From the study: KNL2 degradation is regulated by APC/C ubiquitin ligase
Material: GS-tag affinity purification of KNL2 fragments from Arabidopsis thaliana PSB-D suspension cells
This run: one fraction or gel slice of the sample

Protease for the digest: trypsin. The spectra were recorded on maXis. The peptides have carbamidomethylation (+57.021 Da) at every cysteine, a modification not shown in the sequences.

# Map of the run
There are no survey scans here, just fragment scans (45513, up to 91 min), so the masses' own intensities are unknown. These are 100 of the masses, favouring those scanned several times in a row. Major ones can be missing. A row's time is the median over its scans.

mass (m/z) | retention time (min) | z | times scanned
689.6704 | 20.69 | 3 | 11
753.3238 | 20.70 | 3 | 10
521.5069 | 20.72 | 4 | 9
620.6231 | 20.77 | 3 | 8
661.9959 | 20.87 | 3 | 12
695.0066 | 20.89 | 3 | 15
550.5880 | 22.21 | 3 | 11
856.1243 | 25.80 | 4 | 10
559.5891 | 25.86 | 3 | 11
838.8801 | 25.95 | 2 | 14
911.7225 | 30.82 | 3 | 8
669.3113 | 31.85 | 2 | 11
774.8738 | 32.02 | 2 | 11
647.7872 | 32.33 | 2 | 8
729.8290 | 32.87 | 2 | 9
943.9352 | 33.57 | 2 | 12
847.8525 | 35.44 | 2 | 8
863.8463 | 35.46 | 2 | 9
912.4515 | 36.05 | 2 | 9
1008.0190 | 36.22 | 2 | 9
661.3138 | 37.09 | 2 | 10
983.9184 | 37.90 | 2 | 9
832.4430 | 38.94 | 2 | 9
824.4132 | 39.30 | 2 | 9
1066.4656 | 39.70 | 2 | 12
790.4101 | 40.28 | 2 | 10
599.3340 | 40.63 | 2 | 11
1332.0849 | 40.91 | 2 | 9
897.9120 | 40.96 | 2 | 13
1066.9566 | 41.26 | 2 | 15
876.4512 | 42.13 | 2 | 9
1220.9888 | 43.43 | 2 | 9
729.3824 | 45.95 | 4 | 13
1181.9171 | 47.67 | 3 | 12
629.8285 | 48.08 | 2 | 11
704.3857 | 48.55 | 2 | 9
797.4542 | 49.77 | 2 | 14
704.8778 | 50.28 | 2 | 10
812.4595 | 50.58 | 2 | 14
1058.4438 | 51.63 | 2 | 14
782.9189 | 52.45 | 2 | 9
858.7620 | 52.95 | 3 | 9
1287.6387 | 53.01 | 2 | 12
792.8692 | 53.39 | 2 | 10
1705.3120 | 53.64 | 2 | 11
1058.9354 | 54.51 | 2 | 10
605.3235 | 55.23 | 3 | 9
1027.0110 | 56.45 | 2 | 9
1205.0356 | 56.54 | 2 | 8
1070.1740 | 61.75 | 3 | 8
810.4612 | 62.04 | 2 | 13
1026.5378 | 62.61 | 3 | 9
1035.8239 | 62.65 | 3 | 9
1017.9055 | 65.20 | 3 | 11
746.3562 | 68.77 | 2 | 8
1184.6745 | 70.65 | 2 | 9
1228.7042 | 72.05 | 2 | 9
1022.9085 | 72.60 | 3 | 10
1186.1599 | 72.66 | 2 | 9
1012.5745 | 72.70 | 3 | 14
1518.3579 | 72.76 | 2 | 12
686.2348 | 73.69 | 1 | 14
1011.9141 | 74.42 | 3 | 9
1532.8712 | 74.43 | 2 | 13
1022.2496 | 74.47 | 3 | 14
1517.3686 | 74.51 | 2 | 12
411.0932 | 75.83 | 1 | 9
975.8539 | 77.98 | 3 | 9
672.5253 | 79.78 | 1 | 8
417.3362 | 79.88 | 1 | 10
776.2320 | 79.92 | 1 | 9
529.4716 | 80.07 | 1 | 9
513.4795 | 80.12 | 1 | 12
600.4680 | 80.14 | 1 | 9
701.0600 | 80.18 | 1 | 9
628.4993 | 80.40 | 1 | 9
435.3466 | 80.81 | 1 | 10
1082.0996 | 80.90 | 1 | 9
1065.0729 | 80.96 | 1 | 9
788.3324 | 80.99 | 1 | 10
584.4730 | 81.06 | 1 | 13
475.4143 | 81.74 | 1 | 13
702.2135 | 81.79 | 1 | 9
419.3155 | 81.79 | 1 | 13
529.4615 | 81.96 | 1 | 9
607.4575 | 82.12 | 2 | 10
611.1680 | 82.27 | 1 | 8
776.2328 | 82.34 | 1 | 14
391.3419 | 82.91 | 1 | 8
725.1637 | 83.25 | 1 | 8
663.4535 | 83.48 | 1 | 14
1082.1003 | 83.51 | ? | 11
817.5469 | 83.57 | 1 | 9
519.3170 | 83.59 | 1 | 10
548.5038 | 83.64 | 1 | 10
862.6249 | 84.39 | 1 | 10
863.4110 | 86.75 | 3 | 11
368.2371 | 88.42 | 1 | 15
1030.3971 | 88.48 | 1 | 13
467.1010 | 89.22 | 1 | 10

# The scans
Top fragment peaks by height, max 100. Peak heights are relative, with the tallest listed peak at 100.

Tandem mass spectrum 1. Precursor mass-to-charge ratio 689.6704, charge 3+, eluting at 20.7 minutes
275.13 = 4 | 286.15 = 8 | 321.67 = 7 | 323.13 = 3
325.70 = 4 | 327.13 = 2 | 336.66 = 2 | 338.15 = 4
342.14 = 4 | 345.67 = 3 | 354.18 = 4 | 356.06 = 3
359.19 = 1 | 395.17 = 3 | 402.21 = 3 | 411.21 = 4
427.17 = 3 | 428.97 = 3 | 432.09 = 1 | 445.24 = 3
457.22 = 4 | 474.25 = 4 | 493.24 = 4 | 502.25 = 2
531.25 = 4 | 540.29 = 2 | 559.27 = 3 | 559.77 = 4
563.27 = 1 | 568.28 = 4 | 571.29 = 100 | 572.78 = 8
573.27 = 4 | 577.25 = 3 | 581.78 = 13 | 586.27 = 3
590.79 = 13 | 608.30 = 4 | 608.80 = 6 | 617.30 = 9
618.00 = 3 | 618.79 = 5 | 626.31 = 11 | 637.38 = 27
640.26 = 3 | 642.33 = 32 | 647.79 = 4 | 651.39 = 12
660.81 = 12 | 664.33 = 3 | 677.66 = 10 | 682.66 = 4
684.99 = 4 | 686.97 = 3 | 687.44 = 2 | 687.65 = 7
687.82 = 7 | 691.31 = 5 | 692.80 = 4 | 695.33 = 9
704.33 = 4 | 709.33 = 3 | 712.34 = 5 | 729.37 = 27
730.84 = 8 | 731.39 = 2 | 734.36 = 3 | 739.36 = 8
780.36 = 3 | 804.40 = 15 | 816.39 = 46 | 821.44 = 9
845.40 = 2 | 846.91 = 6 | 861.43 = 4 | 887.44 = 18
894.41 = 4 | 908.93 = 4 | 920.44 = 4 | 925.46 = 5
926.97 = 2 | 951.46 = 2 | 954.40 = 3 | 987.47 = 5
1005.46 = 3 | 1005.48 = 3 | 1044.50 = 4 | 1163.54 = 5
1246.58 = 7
Peak assignments: y5 571.29, y8 816.39, y6 642.33, y7 729.37, y9 887.44, b8-17 804.40, b13-18^2 581.78, b13^2 590.79, b15-18^2 660.81, b14^2 626.31, b14-18^2 617.30, b8 821.44, y5^2 286.15, y14 1246.58, y6^2 321.67, b13-17 1163.54, b7-17 691.31, y7-17 712.34, y4 474.25, b16-18^2 704.33, b9-17 861.43, y4-17 457.22, b8^2 411.21, b12-18^2 531.25, b7-18^2 345.67, b6-18 577.25, b8-18^2 402.21, b11-17 1005.48, y13-18^2 586.27, b19-18^2 845.40, b4-17 327.13
Proposed peptide: QSGANHIIGGSGTASSAPNNAR
Match confidence: fairly confident
Competing matches: n/a

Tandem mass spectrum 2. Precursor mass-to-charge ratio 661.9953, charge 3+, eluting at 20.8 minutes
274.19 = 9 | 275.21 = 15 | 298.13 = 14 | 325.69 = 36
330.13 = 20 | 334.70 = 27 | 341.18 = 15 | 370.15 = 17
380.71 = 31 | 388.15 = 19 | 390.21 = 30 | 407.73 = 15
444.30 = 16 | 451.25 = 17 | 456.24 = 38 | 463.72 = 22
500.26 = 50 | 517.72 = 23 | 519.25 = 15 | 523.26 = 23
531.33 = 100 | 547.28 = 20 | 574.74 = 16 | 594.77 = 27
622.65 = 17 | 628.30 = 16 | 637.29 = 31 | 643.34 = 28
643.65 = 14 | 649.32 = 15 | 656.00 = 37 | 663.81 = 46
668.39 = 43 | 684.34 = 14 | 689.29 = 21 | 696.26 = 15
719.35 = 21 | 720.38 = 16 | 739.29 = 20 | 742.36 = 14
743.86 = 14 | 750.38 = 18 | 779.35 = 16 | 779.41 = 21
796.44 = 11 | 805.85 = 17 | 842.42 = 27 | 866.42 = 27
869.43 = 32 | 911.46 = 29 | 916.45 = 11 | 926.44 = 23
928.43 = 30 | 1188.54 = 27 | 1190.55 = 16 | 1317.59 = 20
Peak assignments: y5 531.33, b5 500.26, y6 668.39, y8^2 456.24, precursor-18^3 656.00, y6-18^2 325.69, b9 869.43, y7-17^2 390.21, y8 911.46, b12 1188.54, y6^2 334.70, b12^2 594.77, b10 926.44, b10^2 463.72, y7-17 779.41, y4 444.30, b7 684.34, y7 796.44, y2 274.19
Proposed peptide: GTGQRPSGQGFDQHSAVVR
Match confidence: confident
Competing matches: n/a

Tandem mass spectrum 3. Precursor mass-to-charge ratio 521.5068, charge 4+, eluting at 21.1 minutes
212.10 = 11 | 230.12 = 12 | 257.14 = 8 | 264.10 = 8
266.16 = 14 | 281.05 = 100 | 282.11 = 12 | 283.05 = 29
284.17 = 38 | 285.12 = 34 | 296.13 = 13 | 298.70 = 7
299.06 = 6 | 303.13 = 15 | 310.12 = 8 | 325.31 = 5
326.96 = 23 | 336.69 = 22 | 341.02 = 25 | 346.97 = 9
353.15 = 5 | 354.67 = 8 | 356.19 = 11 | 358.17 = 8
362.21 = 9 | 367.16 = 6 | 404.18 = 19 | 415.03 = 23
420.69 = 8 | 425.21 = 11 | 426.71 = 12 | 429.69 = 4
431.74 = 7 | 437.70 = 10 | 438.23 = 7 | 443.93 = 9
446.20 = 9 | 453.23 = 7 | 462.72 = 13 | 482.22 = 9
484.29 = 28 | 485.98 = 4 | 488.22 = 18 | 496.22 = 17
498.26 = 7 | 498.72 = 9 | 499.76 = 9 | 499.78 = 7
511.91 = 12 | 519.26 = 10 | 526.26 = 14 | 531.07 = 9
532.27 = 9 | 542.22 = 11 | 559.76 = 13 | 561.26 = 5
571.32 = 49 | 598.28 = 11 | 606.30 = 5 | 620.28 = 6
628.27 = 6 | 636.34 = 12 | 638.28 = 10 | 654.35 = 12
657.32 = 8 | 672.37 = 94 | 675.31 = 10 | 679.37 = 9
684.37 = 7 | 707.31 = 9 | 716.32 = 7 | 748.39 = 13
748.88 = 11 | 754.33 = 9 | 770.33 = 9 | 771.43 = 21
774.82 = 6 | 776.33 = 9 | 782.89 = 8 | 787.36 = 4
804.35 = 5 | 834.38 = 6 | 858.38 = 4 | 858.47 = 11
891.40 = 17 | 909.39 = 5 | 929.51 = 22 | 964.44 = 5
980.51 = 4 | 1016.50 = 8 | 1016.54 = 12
Peak assignments: y6 672.37, y5 571.32, y2 284.17, b3-18 285.12, y4 484.29, y9 929.51, y6^2 336.69, y7 771.43, b4 404.18, b9-18 891.40, b3 303.13, y2-18 266.16, y15^2 748.39, y10 1016.54, y6-18 654.35, internal SSLH 425.21, y8 858.47, y10-18^2 499.76, b9-18^2 446.20, b10^2 498.72, b8-18 754.33, y16-18^2 782.89, b9 909.39
Proposed peptide: SSQTPSPSHSASASVTSSLHK
Match confidence: confident
Competing matches: n/a

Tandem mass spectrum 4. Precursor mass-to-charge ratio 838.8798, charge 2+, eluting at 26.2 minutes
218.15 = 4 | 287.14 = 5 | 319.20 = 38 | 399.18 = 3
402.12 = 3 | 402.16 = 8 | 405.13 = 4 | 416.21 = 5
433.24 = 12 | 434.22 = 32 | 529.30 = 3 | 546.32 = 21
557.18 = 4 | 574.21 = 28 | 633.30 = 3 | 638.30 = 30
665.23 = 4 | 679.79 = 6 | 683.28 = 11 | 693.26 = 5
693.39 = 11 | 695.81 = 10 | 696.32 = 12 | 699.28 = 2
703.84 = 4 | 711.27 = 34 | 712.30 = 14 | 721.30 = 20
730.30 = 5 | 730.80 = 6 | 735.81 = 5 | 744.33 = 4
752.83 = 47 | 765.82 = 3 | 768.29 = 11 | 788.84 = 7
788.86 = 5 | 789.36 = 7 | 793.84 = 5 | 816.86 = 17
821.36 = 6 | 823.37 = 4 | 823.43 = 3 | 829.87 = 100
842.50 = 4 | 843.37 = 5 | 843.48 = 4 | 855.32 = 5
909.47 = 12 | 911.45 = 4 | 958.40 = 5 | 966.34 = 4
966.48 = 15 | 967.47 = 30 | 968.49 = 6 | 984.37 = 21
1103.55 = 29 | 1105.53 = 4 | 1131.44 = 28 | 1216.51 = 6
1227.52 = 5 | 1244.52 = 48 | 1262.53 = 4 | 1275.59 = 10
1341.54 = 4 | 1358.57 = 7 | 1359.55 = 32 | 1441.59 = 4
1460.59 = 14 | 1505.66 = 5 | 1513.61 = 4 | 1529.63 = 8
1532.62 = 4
Peak assignments: precursor-18^2 829.87, b12 1244.52, y14^2 752.83, y3 319.20, b7 711.27, y12^2 638.30, y10 1103.55, b6 574.21, b11 1131.44, y5 546.32, b10 984.37, b14-18^2 721.30, y9 966.48, y8 909.47, y13^2 isotope 696.32, y4 433.24, y6 693.39, a7 683.28, b8 768.29, y13^2 695.81, y12 1275.59, b4 402.16, b13 1358.57, b13^2 679.79, b14^2 isotope 730.80, a12 1216.51, b7-18 693.26, y4-17 416.21, b3 287.14, b14^2 730.30, b9 855.32, b14-18 1441.59, b15-17 1513.61, b13-17 1341.54, y2 218.15, b6-17 557.18, b10-18 966.34, y14-17^2 744.33, b15^2 765.82, y5-17 529.30
Proposed peptide: TANDGDHGSEFLNTAK
Match confidence: confident
Competing matches: n/a

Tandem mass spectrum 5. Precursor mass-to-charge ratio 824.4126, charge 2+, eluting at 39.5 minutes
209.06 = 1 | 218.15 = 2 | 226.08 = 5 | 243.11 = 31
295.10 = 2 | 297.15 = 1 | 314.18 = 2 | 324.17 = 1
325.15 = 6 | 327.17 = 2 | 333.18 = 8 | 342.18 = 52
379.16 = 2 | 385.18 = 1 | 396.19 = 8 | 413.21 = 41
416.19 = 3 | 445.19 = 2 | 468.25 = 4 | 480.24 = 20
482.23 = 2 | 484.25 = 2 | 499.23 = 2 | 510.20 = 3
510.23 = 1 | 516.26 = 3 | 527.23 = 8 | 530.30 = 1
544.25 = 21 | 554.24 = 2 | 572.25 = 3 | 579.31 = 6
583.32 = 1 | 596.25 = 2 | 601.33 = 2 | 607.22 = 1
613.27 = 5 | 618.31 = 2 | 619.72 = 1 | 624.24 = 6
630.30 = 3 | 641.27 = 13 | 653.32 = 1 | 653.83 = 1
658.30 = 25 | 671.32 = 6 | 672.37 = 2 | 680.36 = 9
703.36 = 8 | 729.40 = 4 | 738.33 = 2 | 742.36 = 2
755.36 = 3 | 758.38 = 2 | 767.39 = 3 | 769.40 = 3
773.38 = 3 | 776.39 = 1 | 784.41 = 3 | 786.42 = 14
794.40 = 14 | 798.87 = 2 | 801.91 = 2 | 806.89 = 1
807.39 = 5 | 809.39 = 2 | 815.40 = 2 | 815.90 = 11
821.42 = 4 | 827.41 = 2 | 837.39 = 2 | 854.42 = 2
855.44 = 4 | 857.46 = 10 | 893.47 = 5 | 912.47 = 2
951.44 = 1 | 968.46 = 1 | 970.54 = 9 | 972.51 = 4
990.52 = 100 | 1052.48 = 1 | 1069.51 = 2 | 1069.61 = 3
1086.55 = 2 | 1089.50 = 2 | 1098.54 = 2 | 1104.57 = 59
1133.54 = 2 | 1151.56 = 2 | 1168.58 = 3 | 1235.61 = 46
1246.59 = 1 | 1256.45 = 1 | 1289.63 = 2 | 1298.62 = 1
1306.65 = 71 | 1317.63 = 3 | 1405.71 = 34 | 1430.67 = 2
Peak assignments: y9 990.52, y12 1306.65, y10 1104.57, b3 342.18, y11 1235.61, b4 413.21, y13 1405.71, b2 243.11, b6 658.30, b5 544.25, y4 480.24, y7 794.40, b6-17 641.27, precursor-17^2 815.90, y6 680.36, b5-17 527.23, y13^2 703.36, b4-17 396.19, y3 333.18, y5 579.31, b3-17 325.15, b2-17 226.08, y8 893.47, y9-18 972.51, a5 516.26, b11 1168.58, y14^2 767.39, internal VAMN 416.19, a6 630.30, b8-17 837.39, b11-17 1151.56, y10-18 1086.55, a3 314.18, y11^2 618.31, y12-17 1289.63, y2 218.15, precursor-18^2 815.40, b7-17 738.33, b10 1069.51, y14-18^2 758.38, b8 854.42, b13 1430.67, b3-18 324.17, b10-17 1052.48, y12^2 653.83, y7-18 776.39, b12-17 1298.62, b9 968.46, b9-17 951.44
Proposed peptide: NQVAMNPVNTVFDAK
Match confidence: confident
Competing matches: n/a

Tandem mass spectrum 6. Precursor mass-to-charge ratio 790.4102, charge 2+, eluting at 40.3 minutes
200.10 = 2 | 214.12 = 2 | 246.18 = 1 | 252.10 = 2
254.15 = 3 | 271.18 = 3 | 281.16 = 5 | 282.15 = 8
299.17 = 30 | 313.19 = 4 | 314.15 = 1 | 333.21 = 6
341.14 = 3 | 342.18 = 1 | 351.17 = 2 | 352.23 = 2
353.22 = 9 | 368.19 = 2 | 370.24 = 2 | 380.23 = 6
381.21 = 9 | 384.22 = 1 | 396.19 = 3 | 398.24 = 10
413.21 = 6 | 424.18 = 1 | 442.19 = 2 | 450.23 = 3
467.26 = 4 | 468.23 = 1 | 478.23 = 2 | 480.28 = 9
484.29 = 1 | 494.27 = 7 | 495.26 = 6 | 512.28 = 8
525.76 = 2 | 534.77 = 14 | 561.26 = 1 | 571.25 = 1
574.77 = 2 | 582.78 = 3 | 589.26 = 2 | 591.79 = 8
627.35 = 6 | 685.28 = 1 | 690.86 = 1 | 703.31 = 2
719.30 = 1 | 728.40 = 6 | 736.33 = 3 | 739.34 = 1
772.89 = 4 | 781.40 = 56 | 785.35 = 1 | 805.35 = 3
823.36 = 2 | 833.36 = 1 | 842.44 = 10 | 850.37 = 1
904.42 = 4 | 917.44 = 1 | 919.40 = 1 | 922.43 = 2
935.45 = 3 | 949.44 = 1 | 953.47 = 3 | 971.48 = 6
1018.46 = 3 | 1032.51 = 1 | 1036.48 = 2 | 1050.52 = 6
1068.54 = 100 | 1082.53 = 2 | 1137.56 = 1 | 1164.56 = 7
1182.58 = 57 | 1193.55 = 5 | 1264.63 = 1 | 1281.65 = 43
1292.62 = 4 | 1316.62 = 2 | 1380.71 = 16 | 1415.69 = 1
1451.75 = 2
Peak assignments: y9 1068.54, y10 1182.58, precursor-18^2 781.40, y11 1281.65, b3 299.17, y12 1380.71, y9^2 534.77, b4 398.24, y7 842.44, b4-17 381.21, y4 480.28, y10^2 591.79, b5 512.28, b3-17 282.15, b5-18 494.27, y3 333.21, y5 627.35, b5-17 495.26, y8 971.48, y6 728.40, b4-18 380.23, y7-17^2 413.21, y9-18 1050.52, b3-18 281.16, internal VVN 313.19, internal PENTFF 736.33, b9 953.47, b9-18 935.45, y10-18^2 582.78, a3 271.18, internal NPE 341.14, a4 370.24, b10-18 1082.53, y13 1451.75, y9-18^2 525.76, b12-18 1316.62, internal PENTF 589.26, internal PENT 442.19, b2 200.10, internal VN 214.12, a5 484.29, y11-17 1264.63, internal AVVN 384.22, y12^2 690.86, b13-18 1415.69, y2 246.18
Proposed peptide: QAVVNPENTFFSVK
Match confidence: confident
Competing matches: n/a

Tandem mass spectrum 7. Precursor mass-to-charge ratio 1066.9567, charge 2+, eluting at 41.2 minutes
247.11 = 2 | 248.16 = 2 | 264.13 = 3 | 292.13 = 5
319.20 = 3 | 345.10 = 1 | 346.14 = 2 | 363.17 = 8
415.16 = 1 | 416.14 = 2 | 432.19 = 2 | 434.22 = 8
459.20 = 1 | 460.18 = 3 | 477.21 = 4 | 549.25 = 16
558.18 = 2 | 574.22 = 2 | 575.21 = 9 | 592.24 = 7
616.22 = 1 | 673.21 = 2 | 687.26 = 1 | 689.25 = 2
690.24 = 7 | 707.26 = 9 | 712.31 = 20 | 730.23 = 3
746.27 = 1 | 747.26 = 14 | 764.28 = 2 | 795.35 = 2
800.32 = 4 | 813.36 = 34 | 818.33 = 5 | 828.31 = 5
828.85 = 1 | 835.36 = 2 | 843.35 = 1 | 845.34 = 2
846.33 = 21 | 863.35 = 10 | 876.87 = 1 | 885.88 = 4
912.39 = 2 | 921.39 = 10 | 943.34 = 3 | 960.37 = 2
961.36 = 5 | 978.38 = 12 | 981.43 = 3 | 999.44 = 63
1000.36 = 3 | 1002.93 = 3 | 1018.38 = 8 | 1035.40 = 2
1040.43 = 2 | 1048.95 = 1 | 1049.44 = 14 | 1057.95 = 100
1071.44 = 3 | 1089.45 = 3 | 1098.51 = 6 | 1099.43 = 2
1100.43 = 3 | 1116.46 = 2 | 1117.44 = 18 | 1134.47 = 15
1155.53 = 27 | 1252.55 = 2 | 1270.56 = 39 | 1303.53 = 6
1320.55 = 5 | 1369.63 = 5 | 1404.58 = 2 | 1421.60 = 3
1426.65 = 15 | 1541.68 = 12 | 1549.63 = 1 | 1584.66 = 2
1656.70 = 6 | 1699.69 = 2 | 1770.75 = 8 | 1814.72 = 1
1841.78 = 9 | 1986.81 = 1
Peak assignments: precursor-18^2 1057.95, y8 999.44, y11 1270.56, y7 813.36, y10 1155.53, b8-17 846.33, y6 712.31, b11-17 1117.44, y5 549.25, b11 1134.47, y13 1426.65, b7-17 747.26, b9 978.38, y14 1541.68, b8 863.35, y17^2 921.39, y17 1841.78, b5-17 575.21, b6 707.26, b10-17 1018.38, b3 363.17, y16 1770.75, y4 434.22, b6-17 690.24, b5 592.24, y15 1656.70, y9 1098.51, b12-17 1303.53, b12 1320.55, b2 292.13, b9-17 961.36, y12 1369.63, y16^2 885.88, b4 477.21, y18^2 1002.93, a2 264.13, y3 319.20, b4-17 460.18, y8-18 981.43, b13 1421.60, b5-18 574.22, b6-18 689.25, b3-17 346.14, b13-17 1404.58, b11-18 1116.46, b10 1035.40, y2 248.16, b8-18 845.34, y11-18 1252.55, y17-18^2 912.39, b9-18 960.37, b7 764.28, b15 1699.69, internal ANDN(+0.98) 416.14, a8 835.36, b14 1584.66, y7-18 795.35, y15^2 828.85, internal NDN(+0.98) 345.10, b4-18 459.20, b18 1986.81, b7-18 746.27, b16 1814.72, y16-18^2 876.87
Proposed peptide: QYANDN(+0.98)GVDGVWTYDDATK
Match confidence: confident
Competing matches: n/a

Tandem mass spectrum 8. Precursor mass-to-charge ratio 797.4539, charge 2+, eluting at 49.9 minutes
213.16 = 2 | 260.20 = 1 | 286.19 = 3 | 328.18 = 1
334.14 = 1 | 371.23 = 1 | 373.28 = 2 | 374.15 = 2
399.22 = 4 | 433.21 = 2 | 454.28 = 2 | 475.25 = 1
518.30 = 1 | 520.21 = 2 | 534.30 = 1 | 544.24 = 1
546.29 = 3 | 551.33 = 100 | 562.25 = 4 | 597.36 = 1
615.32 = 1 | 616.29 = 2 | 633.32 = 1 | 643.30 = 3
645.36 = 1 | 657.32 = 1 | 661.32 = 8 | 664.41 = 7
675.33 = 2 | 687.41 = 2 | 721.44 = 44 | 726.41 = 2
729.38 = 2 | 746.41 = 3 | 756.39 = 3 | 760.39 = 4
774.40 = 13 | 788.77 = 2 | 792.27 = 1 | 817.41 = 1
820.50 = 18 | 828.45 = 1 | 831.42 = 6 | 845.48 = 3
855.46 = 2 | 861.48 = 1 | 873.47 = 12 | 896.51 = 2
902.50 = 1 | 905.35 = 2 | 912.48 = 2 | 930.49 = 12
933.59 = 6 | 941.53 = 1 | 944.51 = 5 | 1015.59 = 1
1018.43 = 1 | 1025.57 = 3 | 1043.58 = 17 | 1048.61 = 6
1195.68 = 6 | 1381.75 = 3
Peak assignments: y5 551.33, y7 721.44, y8 820.50, b10 1043.58, b7 774.40, b9 930.49, b8 873.47, b6 661.32, y6 664.41, y9 933.59, y10 1048.61, y11 1195.68, b4 399.22, b6-18 643.30, y2 286.19, b5 546.29, y13 1381.75, b7-18 756.39, a7 746.41, b10-18 1025.57, a8 845.48, y4 454.28, b8-18 855.46, b9-18 912.48, b2 213.16, a10 1015.59, internal FDLV 475.25, a6 633.32, a5 518.30, a4 371.23, internal GEF 334.14, y5-17 534.30, a9 902.50
Proposed peptide: VLGEFDLVGIPPAPR(+14.02)
Match confidence: fairly confident
Competing matches: n/a

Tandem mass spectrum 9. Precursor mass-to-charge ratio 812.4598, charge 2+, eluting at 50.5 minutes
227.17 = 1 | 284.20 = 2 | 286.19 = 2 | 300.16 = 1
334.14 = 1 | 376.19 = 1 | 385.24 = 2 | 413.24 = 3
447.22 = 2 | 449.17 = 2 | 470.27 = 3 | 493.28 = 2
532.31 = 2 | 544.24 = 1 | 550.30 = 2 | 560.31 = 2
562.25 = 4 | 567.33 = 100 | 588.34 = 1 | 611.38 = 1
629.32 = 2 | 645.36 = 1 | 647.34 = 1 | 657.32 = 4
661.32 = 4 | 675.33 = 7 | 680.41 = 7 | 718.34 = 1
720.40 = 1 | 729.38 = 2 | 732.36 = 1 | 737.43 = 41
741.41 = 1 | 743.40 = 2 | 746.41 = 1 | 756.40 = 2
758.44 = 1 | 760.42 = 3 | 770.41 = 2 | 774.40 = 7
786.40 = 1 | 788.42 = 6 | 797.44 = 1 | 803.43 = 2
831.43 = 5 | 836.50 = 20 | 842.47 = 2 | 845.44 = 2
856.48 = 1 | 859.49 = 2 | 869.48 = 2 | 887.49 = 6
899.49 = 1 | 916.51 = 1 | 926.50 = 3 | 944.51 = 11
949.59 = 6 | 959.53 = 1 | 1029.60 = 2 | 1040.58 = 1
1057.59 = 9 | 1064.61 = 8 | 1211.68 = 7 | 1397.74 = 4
Peak assignments: y5 567.33, y7 737.43, y8 836.50, b9 944.51, b10 1057.59, y10 1064.61, y6 680.41, b6 675.33, y11 1211.68, y9 949.59, b8 887.49, b7 788.42, b6-18 657.32, y13 1397.74, b9-18 926.50, a7 760.42, y4 470.27, b4 413.24, y2 286.19, a10 1029.60, b7-18 770.41, internal LGEF 447.22, y5-17 550.30, b8-18 869.48, internal GEFD 449.17, b5 560.31, a4 385.24, a8 859.49, a5 532.31, b3 284.20, b2 227.17, a9 916.51, internal GEF 334.14, internal LGE 300.16, a6 647.34, internal FDL 376.19, y7-17 720.40
Proposed peptide: LLGEFDLVGIPPSPR(+14.02)
Match confidence: fairly confident
Competing matches: n/a

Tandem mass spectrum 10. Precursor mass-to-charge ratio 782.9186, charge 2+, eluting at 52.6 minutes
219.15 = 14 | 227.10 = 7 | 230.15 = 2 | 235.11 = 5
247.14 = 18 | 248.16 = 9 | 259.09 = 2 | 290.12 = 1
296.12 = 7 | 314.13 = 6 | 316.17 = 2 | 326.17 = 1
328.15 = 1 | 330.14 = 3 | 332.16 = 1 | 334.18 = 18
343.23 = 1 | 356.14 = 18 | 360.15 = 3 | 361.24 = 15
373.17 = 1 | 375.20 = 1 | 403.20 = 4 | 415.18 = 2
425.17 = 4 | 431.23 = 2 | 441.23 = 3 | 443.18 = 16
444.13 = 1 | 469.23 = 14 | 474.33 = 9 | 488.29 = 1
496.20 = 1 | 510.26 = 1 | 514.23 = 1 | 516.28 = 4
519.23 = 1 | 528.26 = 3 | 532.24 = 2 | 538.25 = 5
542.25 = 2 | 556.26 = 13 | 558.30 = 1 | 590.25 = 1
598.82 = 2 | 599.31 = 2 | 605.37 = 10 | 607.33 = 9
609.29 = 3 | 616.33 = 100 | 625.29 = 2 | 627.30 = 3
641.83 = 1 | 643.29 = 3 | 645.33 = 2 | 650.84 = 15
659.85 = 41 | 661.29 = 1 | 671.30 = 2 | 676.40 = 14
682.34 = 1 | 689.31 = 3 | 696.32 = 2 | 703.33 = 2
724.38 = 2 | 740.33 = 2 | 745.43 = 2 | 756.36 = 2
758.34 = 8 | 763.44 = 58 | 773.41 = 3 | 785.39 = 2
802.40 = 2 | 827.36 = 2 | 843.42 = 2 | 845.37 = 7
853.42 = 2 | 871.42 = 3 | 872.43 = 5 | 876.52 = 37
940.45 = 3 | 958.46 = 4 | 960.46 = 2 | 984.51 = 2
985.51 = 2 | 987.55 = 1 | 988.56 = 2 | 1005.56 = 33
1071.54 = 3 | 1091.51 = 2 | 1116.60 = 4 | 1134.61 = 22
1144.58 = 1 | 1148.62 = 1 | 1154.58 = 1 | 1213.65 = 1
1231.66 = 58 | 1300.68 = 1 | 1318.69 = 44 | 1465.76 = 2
Peak assignments: y11^2 616.33, y11 1231.66, y7 763.44, y12 1318.69, y12^2 659.85, y8 876.52, y9 1005.56, y10 1134.61, b3 334.18, b2 247.14, internal PEE 356.14, internal SPEE 443.18, y12-18^2 650.84, y3 361.24, a2 219.15, y6 676.40, internal PEEI 469.23, internal PEEIS 556.26, y5 605.37, y4 474.33, y11-18^2 607.33, y2 248.16, internal PE 227.10, internal SPE-18 296.12, internal SPE 314.13, internal FS 235.11, internal ISAM 403.20, y10-18 1116.60, b6 689.31, internal PEEISA 627.30, b8-18 871.42, b3-18 316.17, y13 1465.76, y7-18 745.43, b6-18 671.30, b9 960.46, y2-18 230.15, y13-18^2 724.38, b4 431.23, internal EE 259.09, b5-18 542.25, b7 802.40, b10 1091.51, internal SAM 290.12, y11-18 1213.65, internal FSP 332.16, y12-18 1300.68, y9-18 987.55, y3-18 343.23
Proposed peptide: VFSPEEISAMILTK
Match confidence: confident
Competing matches: n/a

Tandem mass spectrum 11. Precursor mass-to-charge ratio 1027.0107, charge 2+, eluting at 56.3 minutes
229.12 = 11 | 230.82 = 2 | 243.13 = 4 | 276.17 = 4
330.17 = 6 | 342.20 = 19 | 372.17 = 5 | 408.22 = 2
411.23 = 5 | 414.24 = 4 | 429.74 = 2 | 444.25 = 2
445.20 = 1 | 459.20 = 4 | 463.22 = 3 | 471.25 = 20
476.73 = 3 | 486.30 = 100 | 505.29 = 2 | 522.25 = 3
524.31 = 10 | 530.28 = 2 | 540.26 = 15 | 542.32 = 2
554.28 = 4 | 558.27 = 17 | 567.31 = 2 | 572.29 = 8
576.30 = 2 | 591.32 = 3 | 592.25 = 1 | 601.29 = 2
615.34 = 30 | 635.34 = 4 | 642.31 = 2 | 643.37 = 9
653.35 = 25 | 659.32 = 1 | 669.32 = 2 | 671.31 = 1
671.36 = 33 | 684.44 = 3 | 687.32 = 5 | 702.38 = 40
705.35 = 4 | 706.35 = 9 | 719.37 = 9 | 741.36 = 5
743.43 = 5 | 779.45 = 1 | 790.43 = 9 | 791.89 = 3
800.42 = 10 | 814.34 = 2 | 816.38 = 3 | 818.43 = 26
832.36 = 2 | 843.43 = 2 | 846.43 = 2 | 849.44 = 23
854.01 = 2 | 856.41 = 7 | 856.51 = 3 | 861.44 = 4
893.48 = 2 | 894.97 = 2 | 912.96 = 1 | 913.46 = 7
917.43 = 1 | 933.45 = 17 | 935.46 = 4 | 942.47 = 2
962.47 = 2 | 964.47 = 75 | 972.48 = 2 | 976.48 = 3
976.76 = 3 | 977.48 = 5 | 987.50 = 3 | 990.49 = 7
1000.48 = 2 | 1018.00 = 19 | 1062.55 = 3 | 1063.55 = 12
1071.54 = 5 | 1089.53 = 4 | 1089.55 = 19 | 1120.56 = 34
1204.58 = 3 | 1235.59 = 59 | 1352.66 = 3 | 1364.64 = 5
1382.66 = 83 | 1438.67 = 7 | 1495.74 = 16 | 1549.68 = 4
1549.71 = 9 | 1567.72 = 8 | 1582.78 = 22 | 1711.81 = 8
Peak assignments: y4 486.30, y12 1382.66, y8 964.47, y11 1235.59, y6 702.38, y10 1120.56, b6 671.36, y5 615.34, b7 818.43, b6-18 653.35, y7 849.44, y14 1582.78, b4 471.25, precursor-18^2 1018.00, b10 1089.55, b3 342.20, b5 558.27, b8 933.45, y13 1495.74, b5-18 540.26, y9 1063.55, b2 229.12, b7-18 800.42, b14-18 1549.71, a7 790.43, y15 1711.81, b14 1567.72, b9 990.49, b13 1438.67, y15^2 856.41, internal IES 330.17, y17^2 977.48, y12-18 1364.64, b10-18 1071.54, y2 276.17, b11 1204.58, y14^2 791.89, b9-18 972.48, a5 530.28, y16^2 912.96
Proposed peptide: VEIESLFDGVDFSEPLTR
Match confidence: confident
Competing matches: n/a

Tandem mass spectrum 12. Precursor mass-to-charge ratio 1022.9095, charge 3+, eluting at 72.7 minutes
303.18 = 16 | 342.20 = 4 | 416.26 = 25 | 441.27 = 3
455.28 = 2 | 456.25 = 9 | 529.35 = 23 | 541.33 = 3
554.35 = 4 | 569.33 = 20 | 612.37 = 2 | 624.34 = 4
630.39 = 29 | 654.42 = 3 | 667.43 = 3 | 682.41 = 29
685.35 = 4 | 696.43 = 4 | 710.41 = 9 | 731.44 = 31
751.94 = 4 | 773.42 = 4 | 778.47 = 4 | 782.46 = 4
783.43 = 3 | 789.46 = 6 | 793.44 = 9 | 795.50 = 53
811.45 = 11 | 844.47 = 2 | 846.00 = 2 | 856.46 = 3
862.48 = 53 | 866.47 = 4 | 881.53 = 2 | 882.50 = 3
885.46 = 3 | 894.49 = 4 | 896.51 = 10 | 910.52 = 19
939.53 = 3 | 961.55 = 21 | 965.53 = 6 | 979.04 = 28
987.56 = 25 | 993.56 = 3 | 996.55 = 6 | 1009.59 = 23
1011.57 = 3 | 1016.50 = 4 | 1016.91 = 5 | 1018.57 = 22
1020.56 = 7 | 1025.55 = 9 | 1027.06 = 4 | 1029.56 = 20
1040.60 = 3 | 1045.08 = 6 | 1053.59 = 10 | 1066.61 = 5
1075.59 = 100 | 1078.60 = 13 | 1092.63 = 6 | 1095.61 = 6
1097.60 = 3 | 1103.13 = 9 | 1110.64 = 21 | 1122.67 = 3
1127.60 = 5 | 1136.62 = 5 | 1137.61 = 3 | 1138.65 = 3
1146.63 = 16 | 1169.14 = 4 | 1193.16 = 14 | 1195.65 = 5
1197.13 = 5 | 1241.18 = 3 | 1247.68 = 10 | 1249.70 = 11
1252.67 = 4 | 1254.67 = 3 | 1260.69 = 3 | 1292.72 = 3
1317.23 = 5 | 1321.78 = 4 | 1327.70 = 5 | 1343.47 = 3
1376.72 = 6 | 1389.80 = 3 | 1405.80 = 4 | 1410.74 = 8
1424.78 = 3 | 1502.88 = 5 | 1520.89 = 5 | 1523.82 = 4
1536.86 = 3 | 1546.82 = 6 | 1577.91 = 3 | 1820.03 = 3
Peak assignments: y10 1075.59, y7 862.48, b7 795.50, y6 731.44, b6 682.41, y5 630.39, y19^2 979.04, y3 416.26, y4 529.35, b9 1009.59, y9 1018.57, y8 961.55, b10 1110.64, y20^2 1029.56, b5 569.33, b8 910.52, y2 303.18, y11 1146.63, y23^2 1193.16, y24^2 1249.70, y12 1247.68, b4 456.25, y20-18^2 1020.56, b10-18 1092.63, y15 1546.82, y13 1376.72, b14 1520.89, precursor-18^3 1016.91, b14-18 1502.88, y22-18^2 1127.60, y22^2 1136.62, b7-17 778.47, internal DLL 342.20, y12^2 624.34, b17 1820.03, a6 654.42, b15 1577.91, a5 541.33, internal LLDV 441.27, y24-17^2 1241.18, b13-18 1389.80, y7-18 844.47, internal DLLL 455.28
Proposed peptide: VQDLLLLDVTPLSLGLETAGGVMTTLIQR
Match confidence: confident
Competing matches: n/a

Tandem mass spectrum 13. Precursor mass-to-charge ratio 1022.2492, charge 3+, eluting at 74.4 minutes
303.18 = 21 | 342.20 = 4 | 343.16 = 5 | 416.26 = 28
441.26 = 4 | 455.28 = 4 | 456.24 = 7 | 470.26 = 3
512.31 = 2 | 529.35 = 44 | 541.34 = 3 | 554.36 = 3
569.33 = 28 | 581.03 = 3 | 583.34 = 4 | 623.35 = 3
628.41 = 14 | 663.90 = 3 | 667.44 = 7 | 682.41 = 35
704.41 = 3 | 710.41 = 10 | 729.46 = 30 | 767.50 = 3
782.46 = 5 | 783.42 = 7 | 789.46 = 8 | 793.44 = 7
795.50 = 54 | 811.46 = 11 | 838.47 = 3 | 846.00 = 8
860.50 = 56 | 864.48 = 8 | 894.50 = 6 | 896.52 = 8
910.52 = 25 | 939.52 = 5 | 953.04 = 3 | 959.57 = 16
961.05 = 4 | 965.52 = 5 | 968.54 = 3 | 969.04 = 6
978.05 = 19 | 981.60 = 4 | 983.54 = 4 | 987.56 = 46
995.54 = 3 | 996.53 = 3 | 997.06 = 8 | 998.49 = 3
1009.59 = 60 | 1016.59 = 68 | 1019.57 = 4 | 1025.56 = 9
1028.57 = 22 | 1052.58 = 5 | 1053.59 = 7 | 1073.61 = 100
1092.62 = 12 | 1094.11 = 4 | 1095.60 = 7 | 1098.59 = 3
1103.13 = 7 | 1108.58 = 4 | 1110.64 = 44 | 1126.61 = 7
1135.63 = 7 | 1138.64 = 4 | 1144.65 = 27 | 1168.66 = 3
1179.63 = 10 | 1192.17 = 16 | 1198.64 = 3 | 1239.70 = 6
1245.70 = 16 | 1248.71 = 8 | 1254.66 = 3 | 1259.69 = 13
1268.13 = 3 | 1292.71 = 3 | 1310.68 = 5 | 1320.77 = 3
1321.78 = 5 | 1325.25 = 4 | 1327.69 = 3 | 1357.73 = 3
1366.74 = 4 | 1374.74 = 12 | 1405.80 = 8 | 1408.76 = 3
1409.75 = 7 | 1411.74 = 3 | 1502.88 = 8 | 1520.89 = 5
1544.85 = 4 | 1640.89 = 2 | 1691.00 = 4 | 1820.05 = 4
Peak assignments: y10 1073.61, y9 1016.59, b9 1009.59, y7 860.50, b7 795.50, b10 1110.64, y4 529.35, b6 682.41, y6 729.46, b5 569.33, y3 416.26, y11 1144.65, b8 910.52, y20^2 1028.57, y2 303.18, y19^2 978.05, y8 959.57, y12 1245.70, y23^2 1192.17, y5 628.41, b10-18 1092.62, y13 1374.74, y24^2 1248.71, b14-18 1502.88, y22-18^2 1126.61, y22^2 1135.63, b4 456.24, y19-18^2 969.04, y24-18^2 1239.70, b14 1520.89, b3 343.16, y15 1544.85, a9 981.60, y20-18^2 1019.57, b17 1820.05, internal DLLL 455.28, internal DLL 342.20, b16 1691.00, a7 767.50, y12^2 623.35, b12 1320.77, a5 541.34, internal QDLL 470.26, y16-17 1640.89
Proposed peptide: VQDLLLLDVTPLSLGLETAGGVMTVLIQR
Match confidence: confident
Competing matches: n/a

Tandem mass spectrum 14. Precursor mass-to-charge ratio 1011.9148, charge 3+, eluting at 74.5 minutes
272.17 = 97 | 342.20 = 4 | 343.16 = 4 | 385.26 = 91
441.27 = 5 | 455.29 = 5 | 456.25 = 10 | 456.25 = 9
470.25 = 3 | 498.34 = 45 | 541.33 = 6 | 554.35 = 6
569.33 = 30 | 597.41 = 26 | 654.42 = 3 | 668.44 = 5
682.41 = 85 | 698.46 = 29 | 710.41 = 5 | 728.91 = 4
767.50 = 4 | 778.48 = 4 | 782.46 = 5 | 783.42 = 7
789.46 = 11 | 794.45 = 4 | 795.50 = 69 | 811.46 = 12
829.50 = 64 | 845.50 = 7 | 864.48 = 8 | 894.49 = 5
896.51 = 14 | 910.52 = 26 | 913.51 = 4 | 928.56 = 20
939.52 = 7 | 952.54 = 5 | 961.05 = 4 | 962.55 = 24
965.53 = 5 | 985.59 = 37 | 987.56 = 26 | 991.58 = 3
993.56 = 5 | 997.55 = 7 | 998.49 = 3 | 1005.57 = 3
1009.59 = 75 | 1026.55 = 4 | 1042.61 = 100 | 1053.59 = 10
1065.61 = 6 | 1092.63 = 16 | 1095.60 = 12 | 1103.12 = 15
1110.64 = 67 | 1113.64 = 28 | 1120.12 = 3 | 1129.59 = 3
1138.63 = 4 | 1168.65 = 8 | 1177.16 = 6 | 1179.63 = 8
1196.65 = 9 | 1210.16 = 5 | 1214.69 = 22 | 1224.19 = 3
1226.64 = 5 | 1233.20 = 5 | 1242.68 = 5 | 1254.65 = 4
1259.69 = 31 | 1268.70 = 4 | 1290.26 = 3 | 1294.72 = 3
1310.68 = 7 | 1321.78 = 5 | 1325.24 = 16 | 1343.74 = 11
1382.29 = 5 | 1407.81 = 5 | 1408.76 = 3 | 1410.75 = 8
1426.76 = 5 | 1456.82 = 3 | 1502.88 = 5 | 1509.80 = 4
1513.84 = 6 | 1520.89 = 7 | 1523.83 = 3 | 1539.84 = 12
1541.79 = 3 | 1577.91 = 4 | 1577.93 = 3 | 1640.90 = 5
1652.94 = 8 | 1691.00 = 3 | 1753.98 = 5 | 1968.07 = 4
Peak assignments: y10 1042.61, y2 272.17, y3 385.26, b6 682.41, b9 1009.59, b7 795.50, b10 1110.64, y7 829.50, y4 498.34, y9 985.59, b5 569.33, y6 698.46, y11 1113.64, b8 910.52, y5 597.41, y19^2 962.55, y12 1214.69, y8 928.56, b10-18 1092.63, y13 1343.74, b4 456.25, b14 1520.89, y15 1513.84, b14-18 1502.88, y24^2 1233.20, b13 1407.81, internal LLDV 441.27, b7-17 778.48, b3 343.16, a7 767.50, b15 1577.91, y14^2 728.91, internal DLL 342.20, y24-18^2 1224.19, b16 1691.00, b9-18 991.58, a6 654.42, y22^2 1120.12, y14 1456.82
Proposed peptide: VQDLLLLDVTPLSLGLETAGGVMTVLIPR
Match confidence: confident
Competing matches: n/a

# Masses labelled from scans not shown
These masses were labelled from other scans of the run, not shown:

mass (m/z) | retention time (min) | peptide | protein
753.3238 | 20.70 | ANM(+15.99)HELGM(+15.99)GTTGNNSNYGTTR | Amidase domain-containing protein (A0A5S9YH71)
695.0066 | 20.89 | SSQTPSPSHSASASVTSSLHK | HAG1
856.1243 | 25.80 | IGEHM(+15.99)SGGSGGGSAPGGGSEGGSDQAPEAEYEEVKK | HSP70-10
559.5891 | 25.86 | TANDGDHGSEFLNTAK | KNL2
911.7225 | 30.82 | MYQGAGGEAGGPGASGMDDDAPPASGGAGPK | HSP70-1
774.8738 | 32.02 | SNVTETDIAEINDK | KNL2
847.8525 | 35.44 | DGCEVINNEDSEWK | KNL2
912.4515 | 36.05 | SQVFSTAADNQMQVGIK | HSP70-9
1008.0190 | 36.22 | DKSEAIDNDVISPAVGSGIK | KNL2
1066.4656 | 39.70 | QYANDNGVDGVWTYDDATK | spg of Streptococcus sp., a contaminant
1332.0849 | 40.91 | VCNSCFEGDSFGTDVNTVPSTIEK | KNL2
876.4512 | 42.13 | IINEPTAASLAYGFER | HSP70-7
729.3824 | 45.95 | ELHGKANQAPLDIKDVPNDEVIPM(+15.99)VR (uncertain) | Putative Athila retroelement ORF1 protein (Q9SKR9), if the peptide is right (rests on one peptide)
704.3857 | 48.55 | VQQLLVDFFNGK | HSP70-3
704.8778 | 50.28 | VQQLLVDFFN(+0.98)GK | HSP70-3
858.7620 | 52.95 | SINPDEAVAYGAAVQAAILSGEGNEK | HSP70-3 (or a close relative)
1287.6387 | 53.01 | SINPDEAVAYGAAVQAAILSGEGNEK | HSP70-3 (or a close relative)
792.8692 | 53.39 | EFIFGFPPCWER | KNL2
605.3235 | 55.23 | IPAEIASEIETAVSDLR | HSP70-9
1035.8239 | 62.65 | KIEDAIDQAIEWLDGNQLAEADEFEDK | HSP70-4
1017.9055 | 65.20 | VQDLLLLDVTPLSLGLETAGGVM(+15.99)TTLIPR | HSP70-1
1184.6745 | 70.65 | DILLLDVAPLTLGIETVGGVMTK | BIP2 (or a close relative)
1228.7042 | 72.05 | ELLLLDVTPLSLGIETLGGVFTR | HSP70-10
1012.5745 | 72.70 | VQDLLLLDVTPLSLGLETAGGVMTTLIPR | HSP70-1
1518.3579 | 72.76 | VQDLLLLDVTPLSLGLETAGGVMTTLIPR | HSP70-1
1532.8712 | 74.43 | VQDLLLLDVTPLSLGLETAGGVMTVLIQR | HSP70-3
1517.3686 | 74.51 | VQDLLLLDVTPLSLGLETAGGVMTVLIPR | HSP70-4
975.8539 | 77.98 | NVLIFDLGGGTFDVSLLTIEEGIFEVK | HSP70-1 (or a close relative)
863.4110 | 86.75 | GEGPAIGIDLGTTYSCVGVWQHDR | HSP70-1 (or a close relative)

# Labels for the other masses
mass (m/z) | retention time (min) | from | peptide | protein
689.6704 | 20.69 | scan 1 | QSGANHIIGGSGTASSAPNNAR | GIP1
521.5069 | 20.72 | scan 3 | SSQTPSPSHSASASVTSSLHK | HAG1
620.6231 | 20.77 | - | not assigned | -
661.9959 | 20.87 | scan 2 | GTGQRPSGQGFDQHSAVVR | Btz domain-containing protein (A0A5S9UHV7)
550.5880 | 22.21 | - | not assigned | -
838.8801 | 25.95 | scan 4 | TANDGDHGSEFLNTAK | KNL2
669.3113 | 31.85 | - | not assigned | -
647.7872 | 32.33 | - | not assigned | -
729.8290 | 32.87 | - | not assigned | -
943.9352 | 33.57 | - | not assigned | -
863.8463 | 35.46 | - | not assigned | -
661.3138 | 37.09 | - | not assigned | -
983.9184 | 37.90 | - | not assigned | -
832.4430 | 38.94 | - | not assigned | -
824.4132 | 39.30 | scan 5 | NQVAMNPVNTVFDAK | HSP70-1 (or a close relative)
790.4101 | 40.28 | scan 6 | QAVVNPENTFFSVK | HSP70-7 (or a close relative)
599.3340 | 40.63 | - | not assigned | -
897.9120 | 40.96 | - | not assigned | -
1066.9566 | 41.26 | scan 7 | QYANDN(+0.98)GVDGVWTYDDATK | spg of Streptococcus sp., a contaminant
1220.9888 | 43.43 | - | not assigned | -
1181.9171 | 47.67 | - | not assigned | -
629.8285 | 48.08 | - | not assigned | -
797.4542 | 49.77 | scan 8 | VLGEFDLVGIPPAPR(+14.02) | HSP70-9
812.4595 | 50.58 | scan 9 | LLGEFDLVGIPPSPR(+14.02) | HSP70-10
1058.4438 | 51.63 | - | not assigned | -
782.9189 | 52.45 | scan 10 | VFSPEEISAMILTK | BIP2 (or a close relative)
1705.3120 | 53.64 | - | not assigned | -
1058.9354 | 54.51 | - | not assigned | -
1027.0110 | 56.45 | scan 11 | VEIESLFDGVDFSEPLTR | BIP1 (or a close relative)
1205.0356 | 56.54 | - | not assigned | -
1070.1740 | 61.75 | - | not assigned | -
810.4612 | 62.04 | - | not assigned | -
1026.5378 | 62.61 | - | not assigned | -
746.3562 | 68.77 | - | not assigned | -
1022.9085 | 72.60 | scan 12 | VQDLLLLDVTPLSLGLETAGGVMTTLIQR | HSP70-2
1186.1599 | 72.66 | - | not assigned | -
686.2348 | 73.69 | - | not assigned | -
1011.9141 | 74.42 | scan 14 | VQDLLLLDVTPLSLGLETAGGVMTVLIPR | HSP70-4
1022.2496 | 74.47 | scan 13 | VQDLLLLDVTPLSLGLETAGGVMTVLIQR | HSP70-3
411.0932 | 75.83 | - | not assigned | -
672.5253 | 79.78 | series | probably a PEG-type polymer or detergent, one of a series 44.026 Da apart in neutral mass | -
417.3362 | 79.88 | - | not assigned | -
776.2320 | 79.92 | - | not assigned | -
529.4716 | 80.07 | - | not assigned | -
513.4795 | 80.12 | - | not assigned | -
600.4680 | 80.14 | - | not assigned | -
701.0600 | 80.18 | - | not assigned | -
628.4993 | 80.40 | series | probably a PEG-type polymer or detergent, one of a series 44.026 Da apart in neutral mass | -
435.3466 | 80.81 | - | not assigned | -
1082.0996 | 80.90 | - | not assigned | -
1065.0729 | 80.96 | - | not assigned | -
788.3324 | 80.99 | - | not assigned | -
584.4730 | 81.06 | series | probably a PEG-type polymer or detergent, one of a series 44.026 Da apart in neutral mass | -
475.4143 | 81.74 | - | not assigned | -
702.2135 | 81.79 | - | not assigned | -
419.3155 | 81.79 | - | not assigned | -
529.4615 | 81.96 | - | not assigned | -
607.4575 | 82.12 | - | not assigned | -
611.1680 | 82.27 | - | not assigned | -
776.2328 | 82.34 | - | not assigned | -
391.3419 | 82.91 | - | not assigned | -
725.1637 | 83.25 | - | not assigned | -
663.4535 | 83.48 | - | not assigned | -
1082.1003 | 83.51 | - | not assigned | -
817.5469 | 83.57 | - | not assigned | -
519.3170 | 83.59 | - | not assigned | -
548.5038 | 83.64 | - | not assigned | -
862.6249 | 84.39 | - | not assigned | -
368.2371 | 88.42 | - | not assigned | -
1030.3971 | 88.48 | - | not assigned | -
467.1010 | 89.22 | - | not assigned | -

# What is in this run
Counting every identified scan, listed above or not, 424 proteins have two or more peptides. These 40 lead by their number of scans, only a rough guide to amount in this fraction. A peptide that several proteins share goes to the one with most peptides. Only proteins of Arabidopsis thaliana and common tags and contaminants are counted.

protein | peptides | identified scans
Heat shock 70 kDa protein 1 (HSP70-1, P22953) | 75 | 719
Kinetochore-associated protein KNL-2 homolog (KNL2, F4KCE9) | 61 | 561
Heat shock 70 kDa protein 10, mitochondrial (HSP70-10, Q9LDZ0) | 46 | 408
Heat shock 70 kDa protein 3 (HSP70-3, O65719) | 35 | 314
Heat shock 70 kDa protein 7, chloroplastic (HSP70-7, Q9LTX9) | 34 | 241
Heat shock 70 kDa protein 9, mitochondrial (HSP70-9, Q8GUM2) | 31 | 237
Phosphoenolpyruvate carboxykinase (ATP) 1 (PCK1, Q9T074) | 50 | 234
V-type proton ATPase catalytic subunit A (VHA-A, O23654) | 40 | 202
Heat shock 70 kDa protein 4 (HSP70-4, Q9LHA8) | 21 | 178
Long chain acyl-CoA synthetase 4 (LACS4, Q9T0A0) | 35 | 174
Heat shock 70 kDa protein BIP2 (BIP2, Q39043) | 28 | 171
Signal recognition particle subunit SRP72 (At1g67680, Q9FXD4) | 30 | 139
Eukaryotic translation initiation factor 3 subunit B (TIF3B1, Q9C5Z1) | 41 | 132
Threonine--tRNA ligase, mitochondrial 1 (THRRS, O04630) | 40 | 124
SEC1 family transport protein SLY1 (SLY1, Q9SL48) | 35 | 122
Protein HLB1 (HLB1, Q9FHY8) | 29 | 122
Heat shock protein 90-2 (HSP90-2, P55737) | 32 | 115
Heat shock protein 90-5, chloroplastic (HSP90-5, Q9SIF2) | 31 | 115
Trifunctional UDP-glucose 4,6-dehydratase/UDP-4-keto-6-deoxy-D-glucose 3,5-epimerase/UDP-4-keto-L-rhamnose-reductase RHM1 (RHM1, Q9SYM5) | 35 | 111
DEAD-box ATP-dependent RNA helicase 14 (RH14, Q8H136) | 28 | 108
Amidase domain-containing protein (C24_LOCUS26581, A0A5S9YH71) | 29 | 105
Heat shock 70 kDa protein 2 (HSP70-2, P22954) | 16 | 100
Trypsin (P00761, Sus scrofa), a common contaminant | 17 | 99
DEAD-box ATP-dependent RNA helicase 11 (RH11, Q8LA13) | 28 | 95
Keratin, type I cytoskeletal 10 (KRT10, P13645, Homo sapiens), a common contaminant | 27 | 94
Immunoglobulin G-binding protein G (spg, P06654, Streptococcus sp.), a common contaminant | 8 | 93
Polyadenylate-binding protein 8 (PAB8, Q9FXA2) | 22 | 89
Beta-galactosidase (lacZ, P00722, Escherichia coli) | 2 | 87
Long chain acyl-CoA synthetase 7, peroxisomal (LACS7, Q8LKS5) | 24 | 86
26S proteasome non-ATPase regulatory subunit 2 homolog A (RPN1A, Q9SIV2) | 25 | 85
Eukaryotic translation initiation factor 3 subunit D (TIF3D1, P56820) | 23 | 83
Keratin, type II cytoskeletal 1 (KRT1, P04264, Homo sapiens), a common contaminant | 23 | 79
Elongation factor 1-alpha 1 (A1, P0DH99) | 16 | 78
ABC transporter E family member 2 (ABCE2, Q8LPJ4) | 22 | 76
Coiled-coil domain-containing protein SCD2 (SCD2, Q8RWD5) | 22 | 76
AP-4 complex subunit epsilon (At1g31730, Q8L7A9) | 25 | 71
Quinolinate synthase, chloroplastic (QS, Q9FGS4) | 24 | 69
Keratin, type I cytoskeletal 9 (KRT9, P35527, Homo sapiens), a common contaminant | 21 | 69
Protein TOC75-3, chloroplastic (TOC75-3, Q9STE8) | 23 | 67
Serrate RNA effector molecule (SE, Q9ZVD0) | 21 | 67